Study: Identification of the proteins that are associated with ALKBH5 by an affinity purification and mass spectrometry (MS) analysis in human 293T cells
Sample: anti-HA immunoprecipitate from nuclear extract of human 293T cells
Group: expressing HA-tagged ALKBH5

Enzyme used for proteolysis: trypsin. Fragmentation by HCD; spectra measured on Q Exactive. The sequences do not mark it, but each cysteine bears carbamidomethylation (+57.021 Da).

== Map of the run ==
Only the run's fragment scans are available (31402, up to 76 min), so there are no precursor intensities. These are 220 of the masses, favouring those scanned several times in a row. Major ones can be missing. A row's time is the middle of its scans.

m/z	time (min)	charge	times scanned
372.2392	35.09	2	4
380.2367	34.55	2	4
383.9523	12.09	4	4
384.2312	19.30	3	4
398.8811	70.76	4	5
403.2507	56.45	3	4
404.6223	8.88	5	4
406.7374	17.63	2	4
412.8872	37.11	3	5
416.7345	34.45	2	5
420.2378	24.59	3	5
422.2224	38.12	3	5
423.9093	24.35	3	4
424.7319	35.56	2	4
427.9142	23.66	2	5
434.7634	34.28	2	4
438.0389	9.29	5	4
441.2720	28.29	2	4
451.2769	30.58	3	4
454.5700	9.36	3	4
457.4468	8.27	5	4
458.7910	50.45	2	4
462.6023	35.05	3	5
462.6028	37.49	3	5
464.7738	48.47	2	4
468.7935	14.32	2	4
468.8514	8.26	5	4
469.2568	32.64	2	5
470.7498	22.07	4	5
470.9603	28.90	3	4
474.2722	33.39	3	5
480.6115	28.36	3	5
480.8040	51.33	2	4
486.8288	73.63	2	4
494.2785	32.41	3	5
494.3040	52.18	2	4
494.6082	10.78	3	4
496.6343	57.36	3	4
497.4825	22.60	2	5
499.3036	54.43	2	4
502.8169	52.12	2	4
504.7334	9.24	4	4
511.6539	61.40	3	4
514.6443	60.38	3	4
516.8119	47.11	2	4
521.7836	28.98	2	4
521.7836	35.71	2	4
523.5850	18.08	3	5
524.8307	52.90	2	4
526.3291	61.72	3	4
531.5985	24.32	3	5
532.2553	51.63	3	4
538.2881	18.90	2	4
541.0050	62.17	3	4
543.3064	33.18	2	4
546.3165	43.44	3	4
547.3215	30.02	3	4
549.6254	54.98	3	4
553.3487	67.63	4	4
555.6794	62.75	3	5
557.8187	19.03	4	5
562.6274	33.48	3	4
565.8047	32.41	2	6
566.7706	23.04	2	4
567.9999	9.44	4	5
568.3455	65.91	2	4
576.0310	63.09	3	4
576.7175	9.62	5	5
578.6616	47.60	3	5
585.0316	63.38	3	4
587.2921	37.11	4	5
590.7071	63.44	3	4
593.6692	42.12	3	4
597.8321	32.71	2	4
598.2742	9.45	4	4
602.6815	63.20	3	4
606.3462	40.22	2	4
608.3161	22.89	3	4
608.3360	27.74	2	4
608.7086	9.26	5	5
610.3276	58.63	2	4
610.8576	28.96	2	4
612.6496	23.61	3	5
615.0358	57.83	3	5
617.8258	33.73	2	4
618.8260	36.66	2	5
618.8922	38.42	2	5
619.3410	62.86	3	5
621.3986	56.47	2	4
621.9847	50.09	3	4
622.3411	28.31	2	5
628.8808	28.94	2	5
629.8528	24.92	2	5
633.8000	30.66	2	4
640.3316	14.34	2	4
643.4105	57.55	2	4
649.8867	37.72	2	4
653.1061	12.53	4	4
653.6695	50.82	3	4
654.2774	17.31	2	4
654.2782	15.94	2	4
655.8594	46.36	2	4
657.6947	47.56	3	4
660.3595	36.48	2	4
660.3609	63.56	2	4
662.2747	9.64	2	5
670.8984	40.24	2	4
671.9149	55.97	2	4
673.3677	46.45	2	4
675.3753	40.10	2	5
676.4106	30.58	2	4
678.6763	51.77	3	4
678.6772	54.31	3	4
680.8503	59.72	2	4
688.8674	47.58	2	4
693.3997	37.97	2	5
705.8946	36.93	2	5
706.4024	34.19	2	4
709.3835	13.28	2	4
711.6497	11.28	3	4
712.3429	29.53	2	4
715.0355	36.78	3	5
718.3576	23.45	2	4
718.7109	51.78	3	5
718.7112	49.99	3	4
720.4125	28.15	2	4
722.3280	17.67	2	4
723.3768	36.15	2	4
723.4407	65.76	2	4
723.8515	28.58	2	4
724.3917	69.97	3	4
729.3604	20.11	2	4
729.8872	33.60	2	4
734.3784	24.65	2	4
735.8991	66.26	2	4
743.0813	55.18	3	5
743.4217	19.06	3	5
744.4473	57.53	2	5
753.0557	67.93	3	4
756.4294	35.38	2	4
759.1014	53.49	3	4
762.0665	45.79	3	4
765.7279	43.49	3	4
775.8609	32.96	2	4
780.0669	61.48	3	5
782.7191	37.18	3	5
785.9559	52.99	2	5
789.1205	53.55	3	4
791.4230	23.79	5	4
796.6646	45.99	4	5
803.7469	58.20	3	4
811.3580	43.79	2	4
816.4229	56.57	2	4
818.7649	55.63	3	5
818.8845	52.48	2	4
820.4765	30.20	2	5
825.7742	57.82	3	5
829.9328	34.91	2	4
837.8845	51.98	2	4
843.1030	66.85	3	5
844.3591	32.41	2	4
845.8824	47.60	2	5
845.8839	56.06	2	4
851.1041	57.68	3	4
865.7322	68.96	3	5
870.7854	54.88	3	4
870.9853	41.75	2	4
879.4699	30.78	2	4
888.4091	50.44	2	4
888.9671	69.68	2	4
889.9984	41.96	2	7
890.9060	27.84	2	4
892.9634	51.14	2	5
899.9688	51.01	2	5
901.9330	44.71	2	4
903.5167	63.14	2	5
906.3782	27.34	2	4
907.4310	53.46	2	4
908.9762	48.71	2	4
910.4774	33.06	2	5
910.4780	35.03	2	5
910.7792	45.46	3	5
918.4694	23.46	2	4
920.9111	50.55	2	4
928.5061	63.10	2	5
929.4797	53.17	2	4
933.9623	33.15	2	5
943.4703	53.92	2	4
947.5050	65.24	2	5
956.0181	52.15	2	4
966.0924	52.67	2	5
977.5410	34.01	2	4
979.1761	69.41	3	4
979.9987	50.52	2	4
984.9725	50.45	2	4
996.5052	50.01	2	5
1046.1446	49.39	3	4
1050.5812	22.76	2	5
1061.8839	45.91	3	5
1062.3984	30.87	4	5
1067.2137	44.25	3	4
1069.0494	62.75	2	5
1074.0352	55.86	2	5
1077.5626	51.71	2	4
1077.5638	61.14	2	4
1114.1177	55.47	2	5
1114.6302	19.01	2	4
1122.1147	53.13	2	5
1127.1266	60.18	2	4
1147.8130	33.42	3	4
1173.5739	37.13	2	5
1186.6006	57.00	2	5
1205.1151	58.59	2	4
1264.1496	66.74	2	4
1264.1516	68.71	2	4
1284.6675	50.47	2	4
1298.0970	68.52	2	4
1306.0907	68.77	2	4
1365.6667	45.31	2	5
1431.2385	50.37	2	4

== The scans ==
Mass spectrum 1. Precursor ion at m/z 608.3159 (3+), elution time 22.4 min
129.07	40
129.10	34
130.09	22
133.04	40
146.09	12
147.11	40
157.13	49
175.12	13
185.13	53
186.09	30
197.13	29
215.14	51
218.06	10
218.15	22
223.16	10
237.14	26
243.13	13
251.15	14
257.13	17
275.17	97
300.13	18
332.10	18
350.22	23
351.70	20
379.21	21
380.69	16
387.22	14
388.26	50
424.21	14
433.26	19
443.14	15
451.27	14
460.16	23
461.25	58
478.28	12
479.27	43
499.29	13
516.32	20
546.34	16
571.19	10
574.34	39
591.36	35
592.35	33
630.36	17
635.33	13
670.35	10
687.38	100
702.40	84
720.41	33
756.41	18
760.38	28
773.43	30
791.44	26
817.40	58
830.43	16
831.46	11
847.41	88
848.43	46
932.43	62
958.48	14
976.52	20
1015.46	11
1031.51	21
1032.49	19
ID: EIVHIQAGQCGNQIGAK (confidence 0.50); or EIVHLQAGQCGNQIGAK (confidence 0.50)
The sequence fits with Ile and with Leu.
Source protein: Tubulin beta chain (TUBB, P07437) (or a close relative)
Annotated peaks (first sequence):
147.11 → y1 +K
218.15 → y2 +A
275.17 → y3 +G
388.26 → y4 +I
516.32 → y5 +Q
630.36 → y6 +N
687.38 → y7 +G
847.41 → y8 +C
424.21 → y8^2+
1032.49 → y10 +GQ
243.13 → b2 +EI
479.27 → b4 +VH
592.35 → b5 +I
720.41 → b6 +Q
791.44 → b7 +A
976.52 → b9 +GQ
129.10 → y1-H2O
130.09 → y1-NH3
499.29 → y5-NH3
670.35 → y7-NH3
1015.46 → y10-NH3
461.25 → b4-H2O
574.34 → b5-H2O
702.40 → b6-H2O
351.70 → b6-H2O^2+
773.43 → b7-H2O
387.22 → b7-H2O^2+
215.14 → a2
451.27 → a4
129.07 → AG internal
186.09 → GQ internal
218.06 → CG internal
223.16 → HI-CO internal
237.14 → VH internal
251.15 → HI internal
257.13 → QAG internal
300.13 → GNQ internal
332.10 → CGN internal
350.22 → IVH internal
379.21 → HIQ internal
460.16 → QCGN internal
478.28 → VHIQ internal
133.04 → imm C(cam)

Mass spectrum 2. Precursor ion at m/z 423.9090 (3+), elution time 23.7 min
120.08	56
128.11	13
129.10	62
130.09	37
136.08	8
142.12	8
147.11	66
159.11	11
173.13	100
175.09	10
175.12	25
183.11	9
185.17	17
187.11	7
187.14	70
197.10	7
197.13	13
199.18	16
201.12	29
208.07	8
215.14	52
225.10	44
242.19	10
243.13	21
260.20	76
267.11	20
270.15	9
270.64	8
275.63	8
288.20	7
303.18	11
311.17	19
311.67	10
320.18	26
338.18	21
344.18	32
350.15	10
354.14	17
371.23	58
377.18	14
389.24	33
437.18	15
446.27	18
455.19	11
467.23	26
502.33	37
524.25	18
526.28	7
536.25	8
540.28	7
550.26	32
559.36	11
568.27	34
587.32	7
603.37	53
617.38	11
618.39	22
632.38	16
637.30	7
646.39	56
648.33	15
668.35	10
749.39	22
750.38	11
ID: LSHETVTIELK (confidence 0.99)
Source protein: Small nuclear ribonucleoprotein Sm D1 (SNRPD1, P62314)
Annotated peaks:
147.11 → y1 +K
260.20 → y2 +L
389.24 → y3 +E
502.33 → y4 +I
603.37 → y5 +T
201.12 → b2 +LS
338.18 → b3 +H
467.23 → b4 +E
568.27 → b5 +T
129.10 → y1-H2O
130.09 → y1-NH3
242.19 → y2-H2O
371.23 → y3-H2O
183.11 → b2-H2O
320.18 → b3-H2O
550.26 → b5-H2O
275.63 → b5-H2O^2+
750.38 → b7-H2O
173.13 → a2
540.28 → a5
187.14 → TI-CO internal
197.10 → SH-CO internal
197.13 → TI-H2O internal
215.14 → TI internal
225.10 → SH internal
243.13 → IE internal
267.11 → HE internal
344.18 → TIE internal
354.14 → SHE internal
455.19 → SHET internal

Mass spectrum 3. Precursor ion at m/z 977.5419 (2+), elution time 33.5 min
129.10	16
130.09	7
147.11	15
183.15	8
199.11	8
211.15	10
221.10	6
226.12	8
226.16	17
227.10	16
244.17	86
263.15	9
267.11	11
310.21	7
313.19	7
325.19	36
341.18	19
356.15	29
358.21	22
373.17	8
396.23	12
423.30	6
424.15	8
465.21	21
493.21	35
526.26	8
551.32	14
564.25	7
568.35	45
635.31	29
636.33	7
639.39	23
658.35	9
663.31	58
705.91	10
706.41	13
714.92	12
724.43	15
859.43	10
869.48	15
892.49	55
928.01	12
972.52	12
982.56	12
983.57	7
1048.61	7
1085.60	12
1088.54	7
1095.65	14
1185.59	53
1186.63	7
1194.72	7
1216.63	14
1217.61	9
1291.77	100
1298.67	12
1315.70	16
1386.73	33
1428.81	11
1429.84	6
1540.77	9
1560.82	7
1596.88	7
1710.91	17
ID: VAPEEHPVLLTEAPLNPK (confidence 0.99)
Source protein: Actin, cytoplasmic 2 (ACTG1, P63261) (or a close relative)
Annotated peaks:
147.11 → y1 +K
244.17 → y2 +P
358.21 → y3 +N
568.35 → y5 +PL
639.39 → y6 +A
869.48 → y8 +TE
982.56 → y9 +L
1095.65 → y10 +L
1194.72 → y11 +V
1291.77 → y12 +P
714.92 → y13^2+ +H
892.49 → y16^2+ +PEE
928.01 → y17^2+ +A
526.26 → b5
663.31 → b6 +H
859.43 → b8 +PV
972.52 → b9 +L
1085.60 → b10 +L
1315.70 → b12 +TE
658.35 → b12^2+
1386.73 → b13 +A
1596.88 → b15 +PL
1710.91 → b16 +N
129.10 → y1-H2O
130.09 → y1-NH3
226.16 → y2-H2O
341.18 → y3-NH3
551.32 → y5-NH3
705.91 → y13-H2O^2+
706.41 → y13-NH3^2+
635.31 → a6
183.15 → PL-CO internal
199.11 → PE-CO internal
211.15 → PL internal
227.10 → PE internal
267.11 → EH internal
310.21 → PVL internal
325.19 → PLN internal
356.15 → PEE internal
423.30 → PVLL internal
493.21 → PEEH internal
Likely also present: APQVYVLPPPEEEMTKK, charge 2, m/z 978.52; its peaks: b4 396.23, y9 1088.54, y10 1185.59, y11 1298.67

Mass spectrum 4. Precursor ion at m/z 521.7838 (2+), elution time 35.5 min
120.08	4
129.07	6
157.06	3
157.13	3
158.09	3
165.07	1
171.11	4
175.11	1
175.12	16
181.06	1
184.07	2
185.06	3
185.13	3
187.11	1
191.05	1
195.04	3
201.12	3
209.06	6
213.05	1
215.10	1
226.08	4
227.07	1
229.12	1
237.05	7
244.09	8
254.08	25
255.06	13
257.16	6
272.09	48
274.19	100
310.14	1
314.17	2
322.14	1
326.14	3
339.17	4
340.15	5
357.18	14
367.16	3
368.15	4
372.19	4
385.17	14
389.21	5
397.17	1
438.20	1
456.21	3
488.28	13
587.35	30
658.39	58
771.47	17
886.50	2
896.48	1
ID: (+42.01)-NDLAVVDVR (confidence 0.80)
Source protein: Nucleolin (NCL, P19338), if the peptide is right
Annotated peaks:
175.12 → y1 +R
274.19 → y2 +V
389.21 → y3 +D
488.28 → y4 +V
587.35 → y5 +V
658.39 → y6 +A
771.47 → y7 +L
886.50 → y8 +D
157.06 → b1 +(+42.01)-N
272.09 → b2 +D
385.17 → b3 +L
456.21 → b4 +A
158.09 → y1-NH3
257.16 → y2-NH3
372.19 → y3-NH3
254.08 → b2-H2O
255.06 → b2-NH3
367.16 → b3-H2O
368.15 → b3-NH3
438.20 → b4-H2O
129.07 → a1
244.09 → a2
357.18 → a3
157.13 → LA-CO internal
171.11 → AV internal
185.13 → LA internal
187.11 → VD-CO internal
201.12 → DL-CO internal
215.10 → VD internal
229.12 → DL internal
314.17 → VVD internal

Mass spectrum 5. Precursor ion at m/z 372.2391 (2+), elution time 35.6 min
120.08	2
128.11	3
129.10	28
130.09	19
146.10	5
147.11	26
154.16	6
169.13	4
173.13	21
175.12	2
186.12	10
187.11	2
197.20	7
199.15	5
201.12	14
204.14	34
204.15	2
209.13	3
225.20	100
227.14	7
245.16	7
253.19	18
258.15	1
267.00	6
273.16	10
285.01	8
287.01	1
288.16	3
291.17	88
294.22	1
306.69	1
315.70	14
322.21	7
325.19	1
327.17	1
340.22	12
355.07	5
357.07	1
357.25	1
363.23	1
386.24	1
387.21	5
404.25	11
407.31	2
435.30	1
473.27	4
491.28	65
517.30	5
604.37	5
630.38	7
ID: (+26.02)-LLSISGK (confidence 0.80)
Source protein: Nucleophosmin (NPM1, P06748) (or a close relative), if the peptide is right
Annotated peaks:
147.11 → y1 +K
204.14 → y2 +G
291.17 → y3 +S
404.25 → y4 +I
491.28 → y5 +S
604.37 → y6 +L
253.19 → b2 +(+26.02)-LL
340.22 → b3 +S
129.10 → y1-H2O
130.09 → y1-NH3
186.12 → y2-H2O
187.11 → y2-NH3
273.16 → y3-H2O
386.24 → y4-H2O
473.27 → y5-H2O
322.21 → b3-H2O
435.30 → b4-H2O
225.20 → a2
363.23 → p-H2O^2+
173.13 → LS-CO internal
201.12 → LS internal
258.15 → ISG internal
288.16 → SIS internal

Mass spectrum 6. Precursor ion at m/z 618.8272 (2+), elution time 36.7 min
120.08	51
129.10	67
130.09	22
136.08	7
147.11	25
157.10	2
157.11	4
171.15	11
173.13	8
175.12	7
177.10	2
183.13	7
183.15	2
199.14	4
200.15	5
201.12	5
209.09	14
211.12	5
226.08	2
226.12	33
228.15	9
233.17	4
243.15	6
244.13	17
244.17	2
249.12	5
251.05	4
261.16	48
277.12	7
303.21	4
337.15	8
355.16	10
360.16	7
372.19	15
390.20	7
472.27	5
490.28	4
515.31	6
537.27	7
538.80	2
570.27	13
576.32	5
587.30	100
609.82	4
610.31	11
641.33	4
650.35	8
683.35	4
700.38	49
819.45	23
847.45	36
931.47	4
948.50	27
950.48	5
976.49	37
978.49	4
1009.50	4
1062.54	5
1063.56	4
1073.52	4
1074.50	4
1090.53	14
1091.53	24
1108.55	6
ID: RAPFDLFENK (confidence 0.99)
Source protein: Heat shock protein HSP 90-beta (HSP90AB1, P08238) (or a close relative)
Annotated peaks:
147.11 → y1 +K
261.16 → y2 +N
390.20 → y3 +E
537.27 → y4 +F
650.35 → y5 +L
1009.50 → y8 +PFD
228.15 → b2 +RA
472.27 → b4 +PF
587.30 → b5 +D
700.38 → b6 +L
847.45 → b7 +F
976.49 → b8 +E
1090.53 → b9 +N
129.10 → y1-H2O
130.09 → y1-NH3
243.15 → y2-H2O
244.13 → y2-NH3
372.19 → y3-H2O
1062.54 → y9-H2O
211.12 → b2-NH3
570.27 → b5-NH3
683.35 → b6-NH3
1073.52 → b9-NH3
200.15 → a2
819.45 → a7
948.50 → a8
609.82 → p-H2O^2+
610.31 → p-NH3^2+
249.12 → FE-CO internal
277.12 → FE internal
360.16 → PFD internal
120.08 → imm F

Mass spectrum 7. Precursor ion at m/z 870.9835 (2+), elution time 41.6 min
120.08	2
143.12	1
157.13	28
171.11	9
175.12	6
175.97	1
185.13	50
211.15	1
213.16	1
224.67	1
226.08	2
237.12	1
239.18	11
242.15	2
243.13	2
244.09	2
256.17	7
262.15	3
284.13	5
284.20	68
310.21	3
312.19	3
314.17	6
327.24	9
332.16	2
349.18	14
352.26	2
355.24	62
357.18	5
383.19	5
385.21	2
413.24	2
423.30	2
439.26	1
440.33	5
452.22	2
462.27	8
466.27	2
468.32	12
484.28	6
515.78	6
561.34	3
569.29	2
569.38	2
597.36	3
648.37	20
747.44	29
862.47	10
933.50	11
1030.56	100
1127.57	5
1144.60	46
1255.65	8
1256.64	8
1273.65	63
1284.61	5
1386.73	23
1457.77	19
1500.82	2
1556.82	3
ID: AIVAIENPADVSVISSR (confidence 0.99)
Source protein: Small ribosomal subunit protein uS2 (RPSA, P08865) (or a close relative)
Annotated peaks:
175.12 → y1 +R
262.15 → y2 +S
349.18 → y3 +S
462.27 → y4 +I
561.34 → y5 +V
648.37 → y6 +S
747.44 → y7 +V
862.47 → y8 +D
933.50 → y9 +A
1030.56 → y10 +P
515.78 → y10^2+
1144.60 → y11 +N
1273.65 → y12 +E
1386.73 → y13 +I
1457.77 → y14 +A
185.13 → b2 +AI
284.20 → b3 +V
355.24 → b4 +A
468.32 → b5 +I
597.36 → b6 +E
332.16 → y3-NH3
1127.57 → y11-NH3
157.13 → a2
327.24 → a4
440.33 → a5
143.12 → VA-CO internal
171.11 → VA internal
213.16 → IV internal
226.08 → EN-H2O internal
243.13 → IE internal
244.09 → EN internal
284.13 → PAD internal
314.17 → AIE internal
357.18 → IEN internal
383.19 → PADV internal
413.24 → VAIE internal
569.29 → PADVSV internal

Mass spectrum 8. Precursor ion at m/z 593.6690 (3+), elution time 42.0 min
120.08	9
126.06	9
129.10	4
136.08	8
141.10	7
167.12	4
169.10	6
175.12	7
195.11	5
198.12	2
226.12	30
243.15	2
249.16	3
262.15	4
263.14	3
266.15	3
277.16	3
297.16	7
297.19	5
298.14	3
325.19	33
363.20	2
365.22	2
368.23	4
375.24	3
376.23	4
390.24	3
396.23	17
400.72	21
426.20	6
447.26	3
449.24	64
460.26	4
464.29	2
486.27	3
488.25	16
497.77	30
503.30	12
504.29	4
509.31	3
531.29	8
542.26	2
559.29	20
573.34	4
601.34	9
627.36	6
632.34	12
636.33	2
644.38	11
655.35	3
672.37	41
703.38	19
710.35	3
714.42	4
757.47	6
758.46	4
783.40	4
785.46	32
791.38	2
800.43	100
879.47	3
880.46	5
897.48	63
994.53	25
ID: APQVYILPPPAEQLSR (confidence 0.99)
Annotated peaks:
175.12 → y1 +R
262.15 → y2 +S
375.24 → y3 +L
503.30 → y4 +Q
632.34 → y5 +E
703.38 → y6 +A
800.43 → y7 +P
400.72 → y7^2+
897.48 → y8 +P
449.24 → y8^2+
994.53 → y9 +P
497.77 → y9^2+
169.10 → b2 +AP
297.16 → b3 +Q
396.23 → b4 +V
559.29 → b5 +Y
672.37 → b6 +I
785.46 → b7 +L
486.27 → y4-NH3
243.15 → y4-H2O^2+
783.40 → y7-NH3
879.47 → y8-H2O
880.46 → y8-NH3
542.26 → b5-NH3
655.35 → b6-NH3
141.10 → a2
368.23 → a4
531.29 → a5
644.38 → a6
167.12 → PP-CO internal
195.11 → PP internal
198.12 → PQ-CO internal
226.12 → PQ internal
249.16 → YI-CO internal
263.14 → VY internal
266.15 → PPA internal
277.16 → YI internal
298.14 → PAE internal
325.19 → PQV internal
363.20 → PPPA internal
376.23 → VYI internal
390.24 → YIL internal
426.20 → PAEQ internal
488.25 → PQVY internal
504.29 → QVYI internal
601.34 → PQVYI internal
714.42 → PQVYIL internal
136.08 → imm Y

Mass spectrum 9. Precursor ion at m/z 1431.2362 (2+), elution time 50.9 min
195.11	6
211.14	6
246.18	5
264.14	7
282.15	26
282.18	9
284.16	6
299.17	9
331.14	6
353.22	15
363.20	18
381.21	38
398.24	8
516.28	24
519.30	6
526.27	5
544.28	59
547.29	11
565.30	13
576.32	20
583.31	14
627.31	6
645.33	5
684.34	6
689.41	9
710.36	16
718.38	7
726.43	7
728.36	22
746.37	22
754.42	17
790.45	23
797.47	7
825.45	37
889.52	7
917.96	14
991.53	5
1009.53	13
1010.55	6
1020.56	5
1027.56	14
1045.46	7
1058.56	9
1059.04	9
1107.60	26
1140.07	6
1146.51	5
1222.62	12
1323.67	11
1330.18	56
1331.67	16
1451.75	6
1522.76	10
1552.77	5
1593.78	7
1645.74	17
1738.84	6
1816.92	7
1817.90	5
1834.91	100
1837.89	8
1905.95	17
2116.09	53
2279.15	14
ID: TTPPSVYPLAPGSAAQTN(+0.98)SMVTLGCLVK (confidence 0.99)
Annotated peaks:
246.18 → y2 +VK
519.30 → y4 +CL
576.32 → y5 +G
689.41 → y6 +L
790.45 → y7 +T
889.52 → y8 +V
1020.56 → y9 +M
1107.60 → y10 +S
1222.62 → y11 +N(+0.98)
1323.67 → y12 +T
1451.75 → y13 +Q
1522.76 → y14 +A
1834.91 → y18
917.96 → y18^2+
1905.95 → y19 +A
2116.09 → y21 +PL
1058.56 → y21^2+
2279.15 → y22 +Y
1140.07 → y22^2+
1330.18 → y26^2+
583.31 → b6
746.37 → b7 +Y
1027.56 → b10 +PLA
1816.92 → y18-H2O
1817.90 → y18-NH3
282.15 → b3-H2O
565.30 → b6-H2O
728.36 → b7-H2O
1009.53 → b10-H2O
718.38 → a7
195.11 → PP internal
211.14 → PL internal
282.18 → PLA internal
284.16 → PSV internal
331.14 → LGC internal
381.21 → PPSV internal
544.28 → PPSVY internal

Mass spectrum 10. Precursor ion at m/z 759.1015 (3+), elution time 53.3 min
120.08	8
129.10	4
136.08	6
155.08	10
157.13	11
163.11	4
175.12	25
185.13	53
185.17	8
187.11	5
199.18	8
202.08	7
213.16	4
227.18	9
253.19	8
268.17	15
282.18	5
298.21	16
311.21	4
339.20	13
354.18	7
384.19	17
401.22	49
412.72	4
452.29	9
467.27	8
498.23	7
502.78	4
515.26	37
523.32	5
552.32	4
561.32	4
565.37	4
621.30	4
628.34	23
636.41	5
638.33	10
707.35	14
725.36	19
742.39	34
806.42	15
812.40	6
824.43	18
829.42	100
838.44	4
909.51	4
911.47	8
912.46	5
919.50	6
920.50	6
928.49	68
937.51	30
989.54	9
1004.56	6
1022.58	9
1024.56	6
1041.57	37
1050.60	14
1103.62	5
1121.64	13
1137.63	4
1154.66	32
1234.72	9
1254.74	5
ID: IAIPGLAGAGNSVLLVSNLNPER (confidence 0.99)
Source protein: Polypyrimidine tract-binding protein 1 (PTBP1, P26599)
Annotated peaks:
175.12 → y1 +R
401.22 → y3 +PE
515.26 → y4 +N
628.34 → y5 +L
742.39 → y6 +N
829.42 → y7 +S
928.49 → y8 +V
1041.57 → y9 +L
1154.66 → y10 +L
989.54 → y20^2+
185.13 → b2 +IA
298.21 → b3 +I
452.29 → b5 +PG
565.37 → b6 +L
636.41 → b7 +A
1121.64 → b13
1234.72 → b14 +L
384.19 → y3-NH3
498.23 → y4-NH3
725.36 → y6-NH3
812.40 → y7-NH3
911.47 → y8-NH3
1024.56 → y9-NH3
1137.63 → y10-NH3
1004.56 → b12-H2O
1103.62 → b13-H2O
157.13 → a2
155.08 → PG internal
185.17 → VL-CO internal
187.11 → SV internal
199.18 → LL-CO internal
202.08 → NS internal
213.16 → VL internal
227.18 → LL internal
268.17 → IPG internal
282.18 → AIP internal
339.20 → AIPG internal
467.27 → PGLAGA internal

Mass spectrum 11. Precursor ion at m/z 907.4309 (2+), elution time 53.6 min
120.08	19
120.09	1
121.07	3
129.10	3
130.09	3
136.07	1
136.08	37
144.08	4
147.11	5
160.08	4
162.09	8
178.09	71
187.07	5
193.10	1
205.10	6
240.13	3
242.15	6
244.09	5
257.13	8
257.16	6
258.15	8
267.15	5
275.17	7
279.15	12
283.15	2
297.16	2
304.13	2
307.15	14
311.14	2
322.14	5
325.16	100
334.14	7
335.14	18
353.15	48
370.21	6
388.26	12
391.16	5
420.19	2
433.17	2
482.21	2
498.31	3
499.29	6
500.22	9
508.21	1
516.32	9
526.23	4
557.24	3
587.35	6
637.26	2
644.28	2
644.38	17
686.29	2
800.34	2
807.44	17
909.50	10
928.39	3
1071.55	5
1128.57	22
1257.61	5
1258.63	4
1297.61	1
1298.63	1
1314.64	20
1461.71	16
ID: (+42.01)-YFFGEGYTYGAQLQK (confidence 0.75)
Source protein: RNA demethylase ALKBH5 (ALKBH5, Q6P6C2), if the peptide is right
Annotated peaks:
147.11 → y1 +K
275.17 → y2 +Q
388.26 → y3 +L
516.32 → y4 +Q
587.35 → y5 +A
644.38 → y6 +G
807.44 → y7 +Y
1071.55 → y9 +YT
1128.57 → y10 +G
1257.61 → y11 +E
1314.64 → y12 +G
1461.71 → y13 +F
353.15 → b2 +(+42.01)-YF
500.22 → b3 +F
557.24 → b4 +G
686.29 → b5 +E
129.10 → y1-H2O
130.09 → y1-NH3
257.16 → y2-H2O
258.15 → y2-NH3
498.31 → y4-H2O
499.29 → y4-NH3
1297.61 → y12-NH3
335.14 → b2-H2O
482.21 → b3-H2O
178.09 → a1
325.16 → a2
187.07 → GE internal
205.10 → FG internal
242.15 → QL internal
244.09 → GEG internal
257.13 → GAQ internal
304.13 → GYT-H2O internal
322.14 → GYT internal
334.14 → FGE internal
370.21 → QLQ internal
391.16 → FGEG internal
420.19 → YGAQ internal
120.08 → imm F
136.08 → imm Y
1298.63 → y12-NH3 M+1

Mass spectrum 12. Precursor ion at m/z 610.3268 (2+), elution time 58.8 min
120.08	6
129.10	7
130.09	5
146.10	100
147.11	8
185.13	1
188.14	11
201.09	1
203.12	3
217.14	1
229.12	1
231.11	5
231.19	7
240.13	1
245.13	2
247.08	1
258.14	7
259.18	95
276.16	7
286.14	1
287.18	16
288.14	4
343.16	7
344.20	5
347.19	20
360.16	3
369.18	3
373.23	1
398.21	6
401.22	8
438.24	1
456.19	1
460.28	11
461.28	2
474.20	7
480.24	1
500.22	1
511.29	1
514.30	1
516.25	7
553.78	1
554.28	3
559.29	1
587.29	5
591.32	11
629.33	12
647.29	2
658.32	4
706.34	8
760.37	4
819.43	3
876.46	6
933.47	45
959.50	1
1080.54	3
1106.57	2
ID: (+26.02)-IFGGLDMLAEK (confidence 0.85)
Source protein: Acidic leucine-rich nuclear phosphoprotein 32 family member B (ANP32B, Q92688)
Annotated peaks:
147.11 → y1 +K
276.16 → y2 +E
347.19 → y3 +A
460.28 → y4 +L
591.32 → y5 +M
706.34 → y6 +D
819.43 → y7 +L
876.46 → y8 +G
933.47 → y9 +G
1080.54 → y10 +F
287.18 → b2 +(+26.02)-IF
344.20 → b3 +G
401.22 → b4 +G
514.30 → b5 +L
629.33 → b6 +D
760.37 → b7 +M
129.10 → y1-H2O
130.09 → y1-NH3
258.14 → y2-H2O
259.18 → a2
373.23 → a4
185.13 → LA internal
201.09 → AE internal
217.14 → ML-CO internal
229.12 → LD internal
245.13 → ML internal
247.08 → DM internal
286.14 → GLD internal
343.16 → GGLD internal
360.16 → LDM internal
120.08 → imm F

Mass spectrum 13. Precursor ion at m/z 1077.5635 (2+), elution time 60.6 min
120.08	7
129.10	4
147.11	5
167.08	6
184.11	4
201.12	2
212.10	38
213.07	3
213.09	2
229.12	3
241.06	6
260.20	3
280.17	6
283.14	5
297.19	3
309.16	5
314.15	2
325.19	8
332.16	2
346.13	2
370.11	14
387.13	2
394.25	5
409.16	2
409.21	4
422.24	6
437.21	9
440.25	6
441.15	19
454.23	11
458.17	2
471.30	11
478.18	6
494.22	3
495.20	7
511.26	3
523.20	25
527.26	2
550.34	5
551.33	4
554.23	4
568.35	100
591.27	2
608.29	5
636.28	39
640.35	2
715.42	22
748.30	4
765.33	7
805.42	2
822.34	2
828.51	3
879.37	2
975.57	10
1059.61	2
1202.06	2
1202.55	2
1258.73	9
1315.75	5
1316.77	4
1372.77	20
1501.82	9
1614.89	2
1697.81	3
ID: CPAPNLEGGPSVFIFPPNIK (confidence 0.99)
Annotated peaks:
147.11 → y1 +K
260.20 → y2 +I
471.30 → y4 +PN
568.35 → y5 +P
715.42 → y6 +F
828.51 → y7 +I
975.57 → y8 +F
1258.73 → y11 +PSV
1315.75 → y12 +G
1372.77 → y13 +G
1501.82 → y14 +E
1614.89 → y15 +L
129.10 → y1-H2O
551.33 → y5-NH3
523.20 → b5-NH3
636.28 → b6-NH3
765.33 → b7-NH3
822.34 → b8-NH3
879.37 → b9-NH3
184.11 → PN-CO internal
212.10 → PN internal
283.14 → APN internal
309.16 → PPN internal
325.19 → PNL internal
422.24 → PPNI internal
454.23 → PNLE internal
511.26 → PNLEG internal
120.08 → imm F

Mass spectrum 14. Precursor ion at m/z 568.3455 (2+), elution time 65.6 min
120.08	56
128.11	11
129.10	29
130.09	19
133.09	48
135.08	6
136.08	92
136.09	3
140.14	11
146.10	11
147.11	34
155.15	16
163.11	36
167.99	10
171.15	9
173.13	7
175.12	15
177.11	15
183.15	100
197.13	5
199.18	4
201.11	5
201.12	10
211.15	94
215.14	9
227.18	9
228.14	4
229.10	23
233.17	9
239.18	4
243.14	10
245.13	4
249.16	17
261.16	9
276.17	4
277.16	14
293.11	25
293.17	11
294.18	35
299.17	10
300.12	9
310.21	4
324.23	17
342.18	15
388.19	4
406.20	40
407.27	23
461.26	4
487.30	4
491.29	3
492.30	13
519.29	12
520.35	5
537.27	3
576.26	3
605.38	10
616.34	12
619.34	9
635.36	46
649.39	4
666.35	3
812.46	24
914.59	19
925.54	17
ID: (+26.02)-IAIYELLFK (confidence 0.90)
Source protein: Small ribosomal subunit protein eS10 (RPS10, P46783)
Annotated peaks:
147.11 → y1 +K
294.18 → y2 +F
407.27 → y3 +L
520.35 → y4 +L
649.39 → y5 +E
812.46 → y6 +Y
925.54 → y7 +I
211.15 → b2 +(+26.02)-IA
324.23 → b3 +I
487.30 → b4 +Y
616.34 → b5 +E
129.10 → y1-H2O
130.09 → y1-NH3
276.17 → y2-H2O
277.16 → y2-NH3
183.15 → a2
199.18 → LL-CO internal
215.14 → EL-CO internal
227.18 → LL internal
233.17 → LF-CO internal
243.14 → EL internal
261.16 → LF internal
293.11 → YE internal
388.19 → IYE-H2O internal
406.20 → IYE internal
519.29 → IYEL internal
120.08 → imm F
136.08 → imm Y

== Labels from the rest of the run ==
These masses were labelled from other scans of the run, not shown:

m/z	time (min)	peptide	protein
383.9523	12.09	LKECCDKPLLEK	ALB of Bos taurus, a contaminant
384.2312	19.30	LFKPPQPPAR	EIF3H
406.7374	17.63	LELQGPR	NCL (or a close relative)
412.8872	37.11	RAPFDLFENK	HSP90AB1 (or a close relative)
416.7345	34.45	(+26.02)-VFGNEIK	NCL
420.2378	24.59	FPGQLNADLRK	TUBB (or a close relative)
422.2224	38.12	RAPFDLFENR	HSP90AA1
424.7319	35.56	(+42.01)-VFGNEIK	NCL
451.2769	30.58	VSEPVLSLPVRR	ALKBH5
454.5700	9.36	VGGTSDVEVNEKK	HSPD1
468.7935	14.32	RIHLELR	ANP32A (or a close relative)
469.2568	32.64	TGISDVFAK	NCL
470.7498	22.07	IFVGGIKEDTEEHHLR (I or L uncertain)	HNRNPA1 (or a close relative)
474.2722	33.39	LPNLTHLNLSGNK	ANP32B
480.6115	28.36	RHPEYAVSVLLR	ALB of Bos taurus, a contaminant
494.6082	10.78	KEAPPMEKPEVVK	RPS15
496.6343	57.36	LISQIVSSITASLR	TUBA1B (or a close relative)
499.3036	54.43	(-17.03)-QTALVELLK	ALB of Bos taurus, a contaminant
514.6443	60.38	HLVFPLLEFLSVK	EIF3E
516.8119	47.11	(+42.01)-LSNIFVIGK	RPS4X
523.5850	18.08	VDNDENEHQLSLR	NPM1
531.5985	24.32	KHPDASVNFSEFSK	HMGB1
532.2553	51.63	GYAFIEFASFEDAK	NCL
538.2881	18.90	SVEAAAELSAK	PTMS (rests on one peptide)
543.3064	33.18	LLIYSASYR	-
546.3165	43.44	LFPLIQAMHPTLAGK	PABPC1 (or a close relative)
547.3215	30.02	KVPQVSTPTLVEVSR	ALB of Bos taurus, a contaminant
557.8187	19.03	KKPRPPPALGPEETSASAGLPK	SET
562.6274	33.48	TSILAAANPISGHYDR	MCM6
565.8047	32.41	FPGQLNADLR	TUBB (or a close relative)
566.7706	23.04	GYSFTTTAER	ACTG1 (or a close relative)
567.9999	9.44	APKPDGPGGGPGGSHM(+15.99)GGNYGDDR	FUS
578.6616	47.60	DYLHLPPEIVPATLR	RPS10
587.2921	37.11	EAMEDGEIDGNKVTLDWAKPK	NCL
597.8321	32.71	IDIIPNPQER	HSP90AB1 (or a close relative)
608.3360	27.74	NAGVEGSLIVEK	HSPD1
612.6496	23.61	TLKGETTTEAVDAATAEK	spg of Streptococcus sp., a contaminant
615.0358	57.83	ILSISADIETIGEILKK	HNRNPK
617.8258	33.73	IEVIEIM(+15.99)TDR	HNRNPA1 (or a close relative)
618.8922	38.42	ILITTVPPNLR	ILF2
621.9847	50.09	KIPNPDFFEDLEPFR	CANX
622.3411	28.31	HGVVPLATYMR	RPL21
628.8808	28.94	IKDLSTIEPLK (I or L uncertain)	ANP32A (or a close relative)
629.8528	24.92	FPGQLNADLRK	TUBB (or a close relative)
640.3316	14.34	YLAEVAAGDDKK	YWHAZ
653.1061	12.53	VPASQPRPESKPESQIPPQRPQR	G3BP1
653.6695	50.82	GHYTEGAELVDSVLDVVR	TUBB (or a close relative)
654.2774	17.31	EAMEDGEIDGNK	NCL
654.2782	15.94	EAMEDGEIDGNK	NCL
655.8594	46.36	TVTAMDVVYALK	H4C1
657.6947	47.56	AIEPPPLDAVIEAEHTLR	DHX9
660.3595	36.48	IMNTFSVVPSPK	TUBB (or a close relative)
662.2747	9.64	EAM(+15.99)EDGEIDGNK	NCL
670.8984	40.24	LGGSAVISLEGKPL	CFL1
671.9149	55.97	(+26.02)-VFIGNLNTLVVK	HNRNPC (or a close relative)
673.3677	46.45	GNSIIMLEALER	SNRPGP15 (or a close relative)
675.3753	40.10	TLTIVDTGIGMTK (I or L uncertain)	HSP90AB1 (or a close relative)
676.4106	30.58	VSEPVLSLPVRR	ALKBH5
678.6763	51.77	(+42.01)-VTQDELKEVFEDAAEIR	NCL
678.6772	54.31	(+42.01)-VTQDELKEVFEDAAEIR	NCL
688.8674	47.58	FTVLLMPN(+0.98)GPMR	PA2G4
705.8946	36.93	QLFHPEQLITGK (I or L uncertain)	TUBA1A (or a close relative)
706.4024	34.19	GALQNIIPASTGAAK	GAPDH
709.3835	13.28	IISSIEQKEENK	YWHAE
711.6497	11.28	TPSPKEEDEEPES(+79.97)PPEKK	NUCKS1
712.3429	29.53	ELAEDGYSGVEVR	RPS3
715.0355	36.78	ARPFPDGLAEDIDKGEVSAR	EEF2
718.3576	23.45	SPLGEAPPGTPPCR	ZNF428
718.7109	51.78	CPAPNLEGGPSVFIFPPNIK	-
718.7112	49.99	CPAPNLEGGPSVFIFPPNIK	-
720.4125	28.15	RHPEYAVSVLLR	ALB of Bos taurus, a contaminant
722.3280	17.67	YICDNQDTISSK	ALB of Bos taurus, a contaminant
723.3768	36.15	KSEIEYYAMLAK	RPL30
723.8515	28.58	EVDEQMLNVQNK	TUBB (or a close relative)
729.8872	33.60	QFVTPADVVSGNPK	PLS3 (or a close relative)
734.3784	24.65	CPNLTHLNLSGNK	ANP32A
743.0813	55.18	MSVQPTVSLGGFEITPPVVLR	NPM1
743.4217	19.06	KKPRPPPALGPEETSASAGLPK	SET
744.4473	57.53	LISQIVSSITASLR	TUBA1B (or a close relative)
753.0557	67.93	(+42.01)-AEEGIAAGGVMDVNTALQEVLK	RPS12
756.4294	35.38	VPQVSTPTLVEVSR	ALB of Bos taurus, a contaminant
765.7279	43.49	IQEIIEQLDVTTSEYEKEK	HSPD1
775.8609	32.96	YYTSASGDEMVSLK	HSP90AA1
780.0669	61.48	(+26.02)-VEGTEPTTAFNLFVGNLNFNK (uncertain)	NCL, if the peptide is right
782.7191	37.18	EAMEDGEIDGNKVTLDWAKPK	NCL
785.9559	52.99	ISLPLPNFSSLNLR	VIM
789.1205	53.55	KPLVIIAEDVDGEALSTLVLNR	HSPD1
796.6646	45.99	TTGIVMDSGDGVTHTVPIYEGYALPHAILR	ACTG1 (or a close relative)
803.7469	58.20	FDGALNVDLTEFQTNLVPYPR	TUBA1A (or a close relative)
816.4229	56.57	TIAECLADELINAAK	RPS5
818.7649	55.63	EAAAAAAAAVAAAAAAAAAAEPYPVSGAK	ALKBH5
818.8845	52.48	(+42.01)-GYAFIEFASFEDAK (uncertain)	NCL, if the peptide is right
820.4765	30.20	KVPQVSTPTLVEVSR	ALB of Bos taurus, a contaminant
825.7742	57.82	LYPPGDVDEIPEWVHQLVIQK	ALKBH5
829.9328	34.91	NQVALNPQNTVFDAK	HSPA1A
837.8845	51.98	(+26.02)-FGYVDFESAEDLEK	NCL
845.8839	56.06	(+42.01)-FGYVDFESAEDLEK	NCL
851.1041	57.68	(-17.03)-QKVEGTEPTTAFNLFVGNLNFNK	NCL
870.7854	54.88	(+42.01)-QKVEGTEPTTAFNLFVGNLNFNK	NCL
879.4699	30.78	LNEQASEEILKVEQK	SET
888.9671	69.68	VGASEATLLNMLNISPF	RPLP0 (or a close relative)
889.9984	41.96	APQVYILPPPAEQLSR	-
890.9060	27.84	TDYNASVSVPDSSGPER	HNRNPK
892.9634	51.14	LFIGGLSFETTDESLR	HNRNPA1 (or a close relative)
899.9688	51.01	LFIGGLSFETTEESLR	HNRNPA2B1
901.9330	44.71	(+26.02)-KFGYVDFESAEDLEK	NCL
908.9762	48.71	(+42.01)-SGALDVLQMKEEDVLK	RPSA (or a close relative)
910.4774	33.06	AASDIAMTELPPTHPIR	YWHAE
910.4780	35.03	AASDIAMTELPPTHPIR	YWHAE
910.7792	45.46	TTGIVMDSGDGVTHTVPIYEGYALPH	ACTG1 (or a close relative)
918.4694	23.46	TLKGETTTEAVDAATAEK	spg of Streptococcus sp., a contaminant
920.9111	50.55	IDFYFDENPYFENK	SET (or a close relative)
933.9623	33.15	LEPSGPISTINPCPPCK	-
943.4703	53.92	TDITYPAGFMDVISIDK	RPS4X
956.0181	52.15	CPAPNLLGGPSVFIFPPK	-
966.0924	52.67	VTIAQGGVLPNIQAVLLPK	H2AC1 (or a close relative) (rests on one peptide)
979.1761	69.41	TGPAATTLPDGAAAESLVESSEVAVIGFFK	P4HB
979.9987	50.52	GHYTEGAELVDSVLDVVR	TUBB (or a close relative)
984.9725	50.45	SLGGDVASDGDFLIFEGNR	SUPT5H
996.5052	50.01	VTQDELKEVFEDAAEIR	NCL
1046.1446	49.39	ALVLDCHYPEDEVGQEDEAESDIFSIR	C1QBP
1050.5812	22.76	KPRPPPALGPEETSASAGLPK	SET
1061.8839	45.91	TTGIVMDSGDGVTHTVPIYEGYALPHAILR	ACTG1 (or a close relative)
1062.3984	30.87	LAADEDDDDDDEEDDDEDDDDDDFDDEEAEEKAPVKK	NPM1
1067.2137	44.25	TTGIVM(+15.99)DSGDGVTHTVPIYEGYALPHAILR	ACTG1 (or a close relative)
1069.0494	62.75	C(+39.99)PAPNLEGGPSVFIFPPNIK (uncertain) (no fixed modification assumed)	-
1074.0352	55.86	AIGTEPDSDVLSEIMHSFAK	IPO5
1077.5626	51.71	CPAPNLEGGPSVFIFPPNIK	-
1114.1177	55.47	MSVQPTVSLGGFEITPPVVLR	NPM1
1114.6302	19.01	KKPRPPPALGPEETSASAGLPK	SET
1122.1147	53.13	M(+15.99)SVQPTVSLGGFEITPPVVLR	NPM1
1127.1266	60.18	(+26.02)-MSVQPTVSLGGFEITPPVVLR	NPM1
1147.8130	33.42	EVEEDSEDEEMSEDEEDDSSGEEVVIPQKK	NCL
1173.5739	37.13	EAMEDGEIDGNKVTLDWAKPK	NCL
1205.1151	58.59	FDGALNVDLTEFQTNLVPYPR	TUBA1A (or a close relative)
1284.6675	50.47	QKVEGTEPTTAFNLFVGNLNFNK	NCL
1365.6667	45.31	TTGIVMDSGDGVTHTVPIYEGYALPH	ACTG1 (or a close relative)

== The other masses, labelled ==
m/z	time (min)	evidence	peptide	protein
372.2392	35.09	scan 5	(+26.02)-LLSISGK (uncertain)	NPM1 (or a close relative), if the peptide is right
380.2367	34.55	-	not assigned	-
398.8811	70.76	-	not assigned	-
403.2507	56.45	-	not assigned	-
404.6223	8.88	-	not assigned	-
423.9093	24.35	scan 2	LSHETVTIELK	SNRPD1
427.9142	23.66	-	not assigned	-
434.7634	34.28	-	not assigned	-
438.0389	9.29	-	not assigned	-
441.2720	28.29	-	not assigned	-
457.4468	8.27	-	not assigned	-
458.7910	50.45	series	likely a PEG-type polymer or detergent, one of a series with steps of C2H4O	-
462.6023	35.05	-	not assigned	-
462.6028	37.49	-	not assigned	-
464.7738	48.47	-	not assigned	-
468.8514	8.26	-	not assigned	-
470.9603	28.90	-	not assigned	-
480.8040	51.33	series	likely a PEG-type polymer or detergent, one of a series with steps of C2H4O	-
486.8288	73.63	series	likely a PEG-type polymer or detergent, one of a series with steps of C2H4O	-
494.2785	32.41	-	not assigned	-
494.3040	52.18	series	likely a PEG-type polymer or detergent, one of a series with steps of C2H4O	-
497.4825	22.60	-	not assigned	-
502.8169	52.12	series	likely a PEG-type polymer or detergent, one of a series with steps of C2H4O	-
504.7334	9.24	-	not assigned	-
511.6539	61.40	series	likely a PEG-type polymer or detergent, one of a series with steps of C2H4O	-
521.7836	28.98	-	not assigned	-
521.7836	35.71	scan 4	(+42.01)-NDLAVVDVR (uncertain)	NCL, if the peptide is right
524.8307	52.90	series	likely a PEG-type polymer or detergent, one of a series with steps of C2H4O	-
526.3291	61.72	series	likely a PEG-type polymer or detergent, one of a series with steps of C2H4O	-
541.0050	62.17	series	likely a PEG-type polymer or detergent, one of a series with steps of C2H4O	-
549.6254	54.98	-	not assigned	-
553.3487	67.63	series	likely a PEG-type polymer or detergent, one of a series with steps of C2H4O	-
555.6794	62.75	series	likely a PEG-type polymer or detergent, one of a series with steps of C2H4O	-
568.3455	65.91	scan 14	(+26.02)-IAIYELLFK	RPS10
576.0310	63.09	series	likely a PEG-type polymer or detergent, one of a series with steps of C2H4O	-
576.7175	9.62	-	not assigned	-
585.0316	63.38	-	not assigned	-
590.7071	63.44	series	likely a PEG-type polymer or detergent, one of a series with steps of C2H4O	-
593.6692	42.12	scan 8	APQVYILPPPAEQLSR	-
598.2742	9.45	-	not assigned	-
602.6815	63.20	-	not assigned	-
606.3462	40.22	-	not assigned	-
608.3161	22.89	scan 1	EIVHIQAGQCGNQIGAK (I or L uncertain)	TUBB (or a close relative)
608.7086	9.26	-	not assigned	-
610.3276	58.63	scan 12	(+26.02)-IFGGLDMLAEK	ANP32B
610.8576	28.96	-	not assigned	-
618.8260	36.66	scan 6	RAPFDLFENK	HSP90AB1 (or a close relative)
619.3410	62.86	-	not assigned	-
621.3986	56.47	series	likely a PEG-type polymer or detergent, one of a series with steps of C2H4O	-
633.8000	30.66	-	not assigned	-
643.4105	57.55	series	likely a PEG-type polymer or detergent, one of a series with steps of C2H4O	-
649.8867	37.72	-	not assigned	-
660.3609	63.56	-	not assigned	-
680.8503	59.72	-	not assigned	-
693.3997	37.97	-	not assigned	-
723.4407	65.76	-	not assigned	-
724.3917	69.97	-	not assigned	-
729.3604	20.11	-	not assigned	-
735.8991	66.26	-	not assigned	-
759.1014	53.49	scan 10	IAIPGLAGAGNSVLLVSNLNPER	PTBP1
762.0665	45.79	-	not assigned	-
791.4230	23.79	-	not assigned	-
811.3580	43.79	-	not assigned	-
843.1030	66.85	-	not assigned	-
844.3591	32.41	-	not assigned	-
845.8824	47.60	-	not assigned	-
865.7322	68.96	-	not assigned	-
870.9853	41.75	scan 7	AIVAIENPADVSVISSR	RPSA (or a close relative)
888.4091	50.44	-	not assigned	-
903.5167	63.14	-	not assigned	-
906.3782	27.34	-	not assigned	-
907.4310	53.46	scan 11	(+42.01)-YFFGEGYTYGAQLQK (uncertain)	ALKBH5, if the peptide is right
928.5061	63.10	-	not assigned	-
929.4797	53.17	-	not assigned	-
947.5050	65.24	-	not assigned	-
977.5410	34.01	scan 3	VAPEEHPVLLTEAPLNPK	ACTG1 (or a close relative)
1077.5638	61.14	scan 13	CPAPNLEGGPSVFIFPPNIK	-
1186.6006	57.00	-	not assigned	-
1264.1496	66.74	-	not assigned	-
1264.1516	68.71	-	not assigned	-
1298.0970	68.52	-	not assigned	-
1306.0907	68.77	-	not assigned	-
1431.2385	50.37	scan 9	TTPPSVYPLAPGSAAQTN(+0.98)SMVTLGCLVK	-

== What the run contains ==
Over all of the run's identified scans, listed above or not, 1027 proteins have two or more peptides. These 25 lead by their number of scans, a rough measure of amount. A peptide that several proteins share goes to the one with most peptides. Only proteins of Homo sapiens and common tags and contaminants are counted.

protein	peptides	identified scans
Nucleolin (NCL, P19338)	65	1023
Actin, cytoplasmic 2 (ACTG1, P63261)	39	419
Albumin (ALB, P02769, Bos taurus), a common contaminant	52	377
Nucleophosmin (NPM1, P06748)	20	235
60 kDa heat shock protein, mitochondrial (HSPD1, P10809)	39	226
Tubulin beta chain (TUBB, P07437)	34	199
RNA demethylase ALKBH5 (ALKBH5, Q6P6C2)	34	186
Protein SET (SET, Q01105)	22	133
Heat shock protein HSP 90-beta (HSP90AB1, P08238)	37	128
Tubulin alpha-1A chain (TUBA1A, Q71U36) (or a close relative)	24	127
High mobility group protein B1 (HMGB1, P09429)	16	107
Heterogeneous nuclear ribonucleoprotein A1 (HNRNPA1, P09651)	19	103
Acidic leucine-rich nuclear phosphoprotein 32 family member A (ANP32A, P39687)	16	102
Eukaryotic initiation factor 4A-I (EIF4A1, P60842)	25	98
Elongation factor 2 (EEF2, P13639)	32	94
Heat shock 70 kDa protein 1A (HSPA1A, P0DMV8)	24	92
14-3-3 protein epsilon (YWHAE, P62258)	19	91
Heat shock cognate 71 kDa protein (HSPA8, P11142)	22	86
Elongation factor 1-alpha 1 (EEF1A1, P68104) (or a close relative)	19	84
Eukaryotic translation initiation factor 3 subunit A (EIF3A, Q14152)	38	83
X-ray repair cross-complementing protein 6 (XRCC6, P12956)	25	78
Keratin, type II cytoskeletal 1 (KRT1, P04264), a common contaminant	29	74
Vimentin (VIM, P08670)	28	72
Heterogeneous nuclear ribonucleoprotein U (HNRNPU, Q00839)	25	69
Transcription elongation factor SPT5 (SUPT5H, O00267)	34	67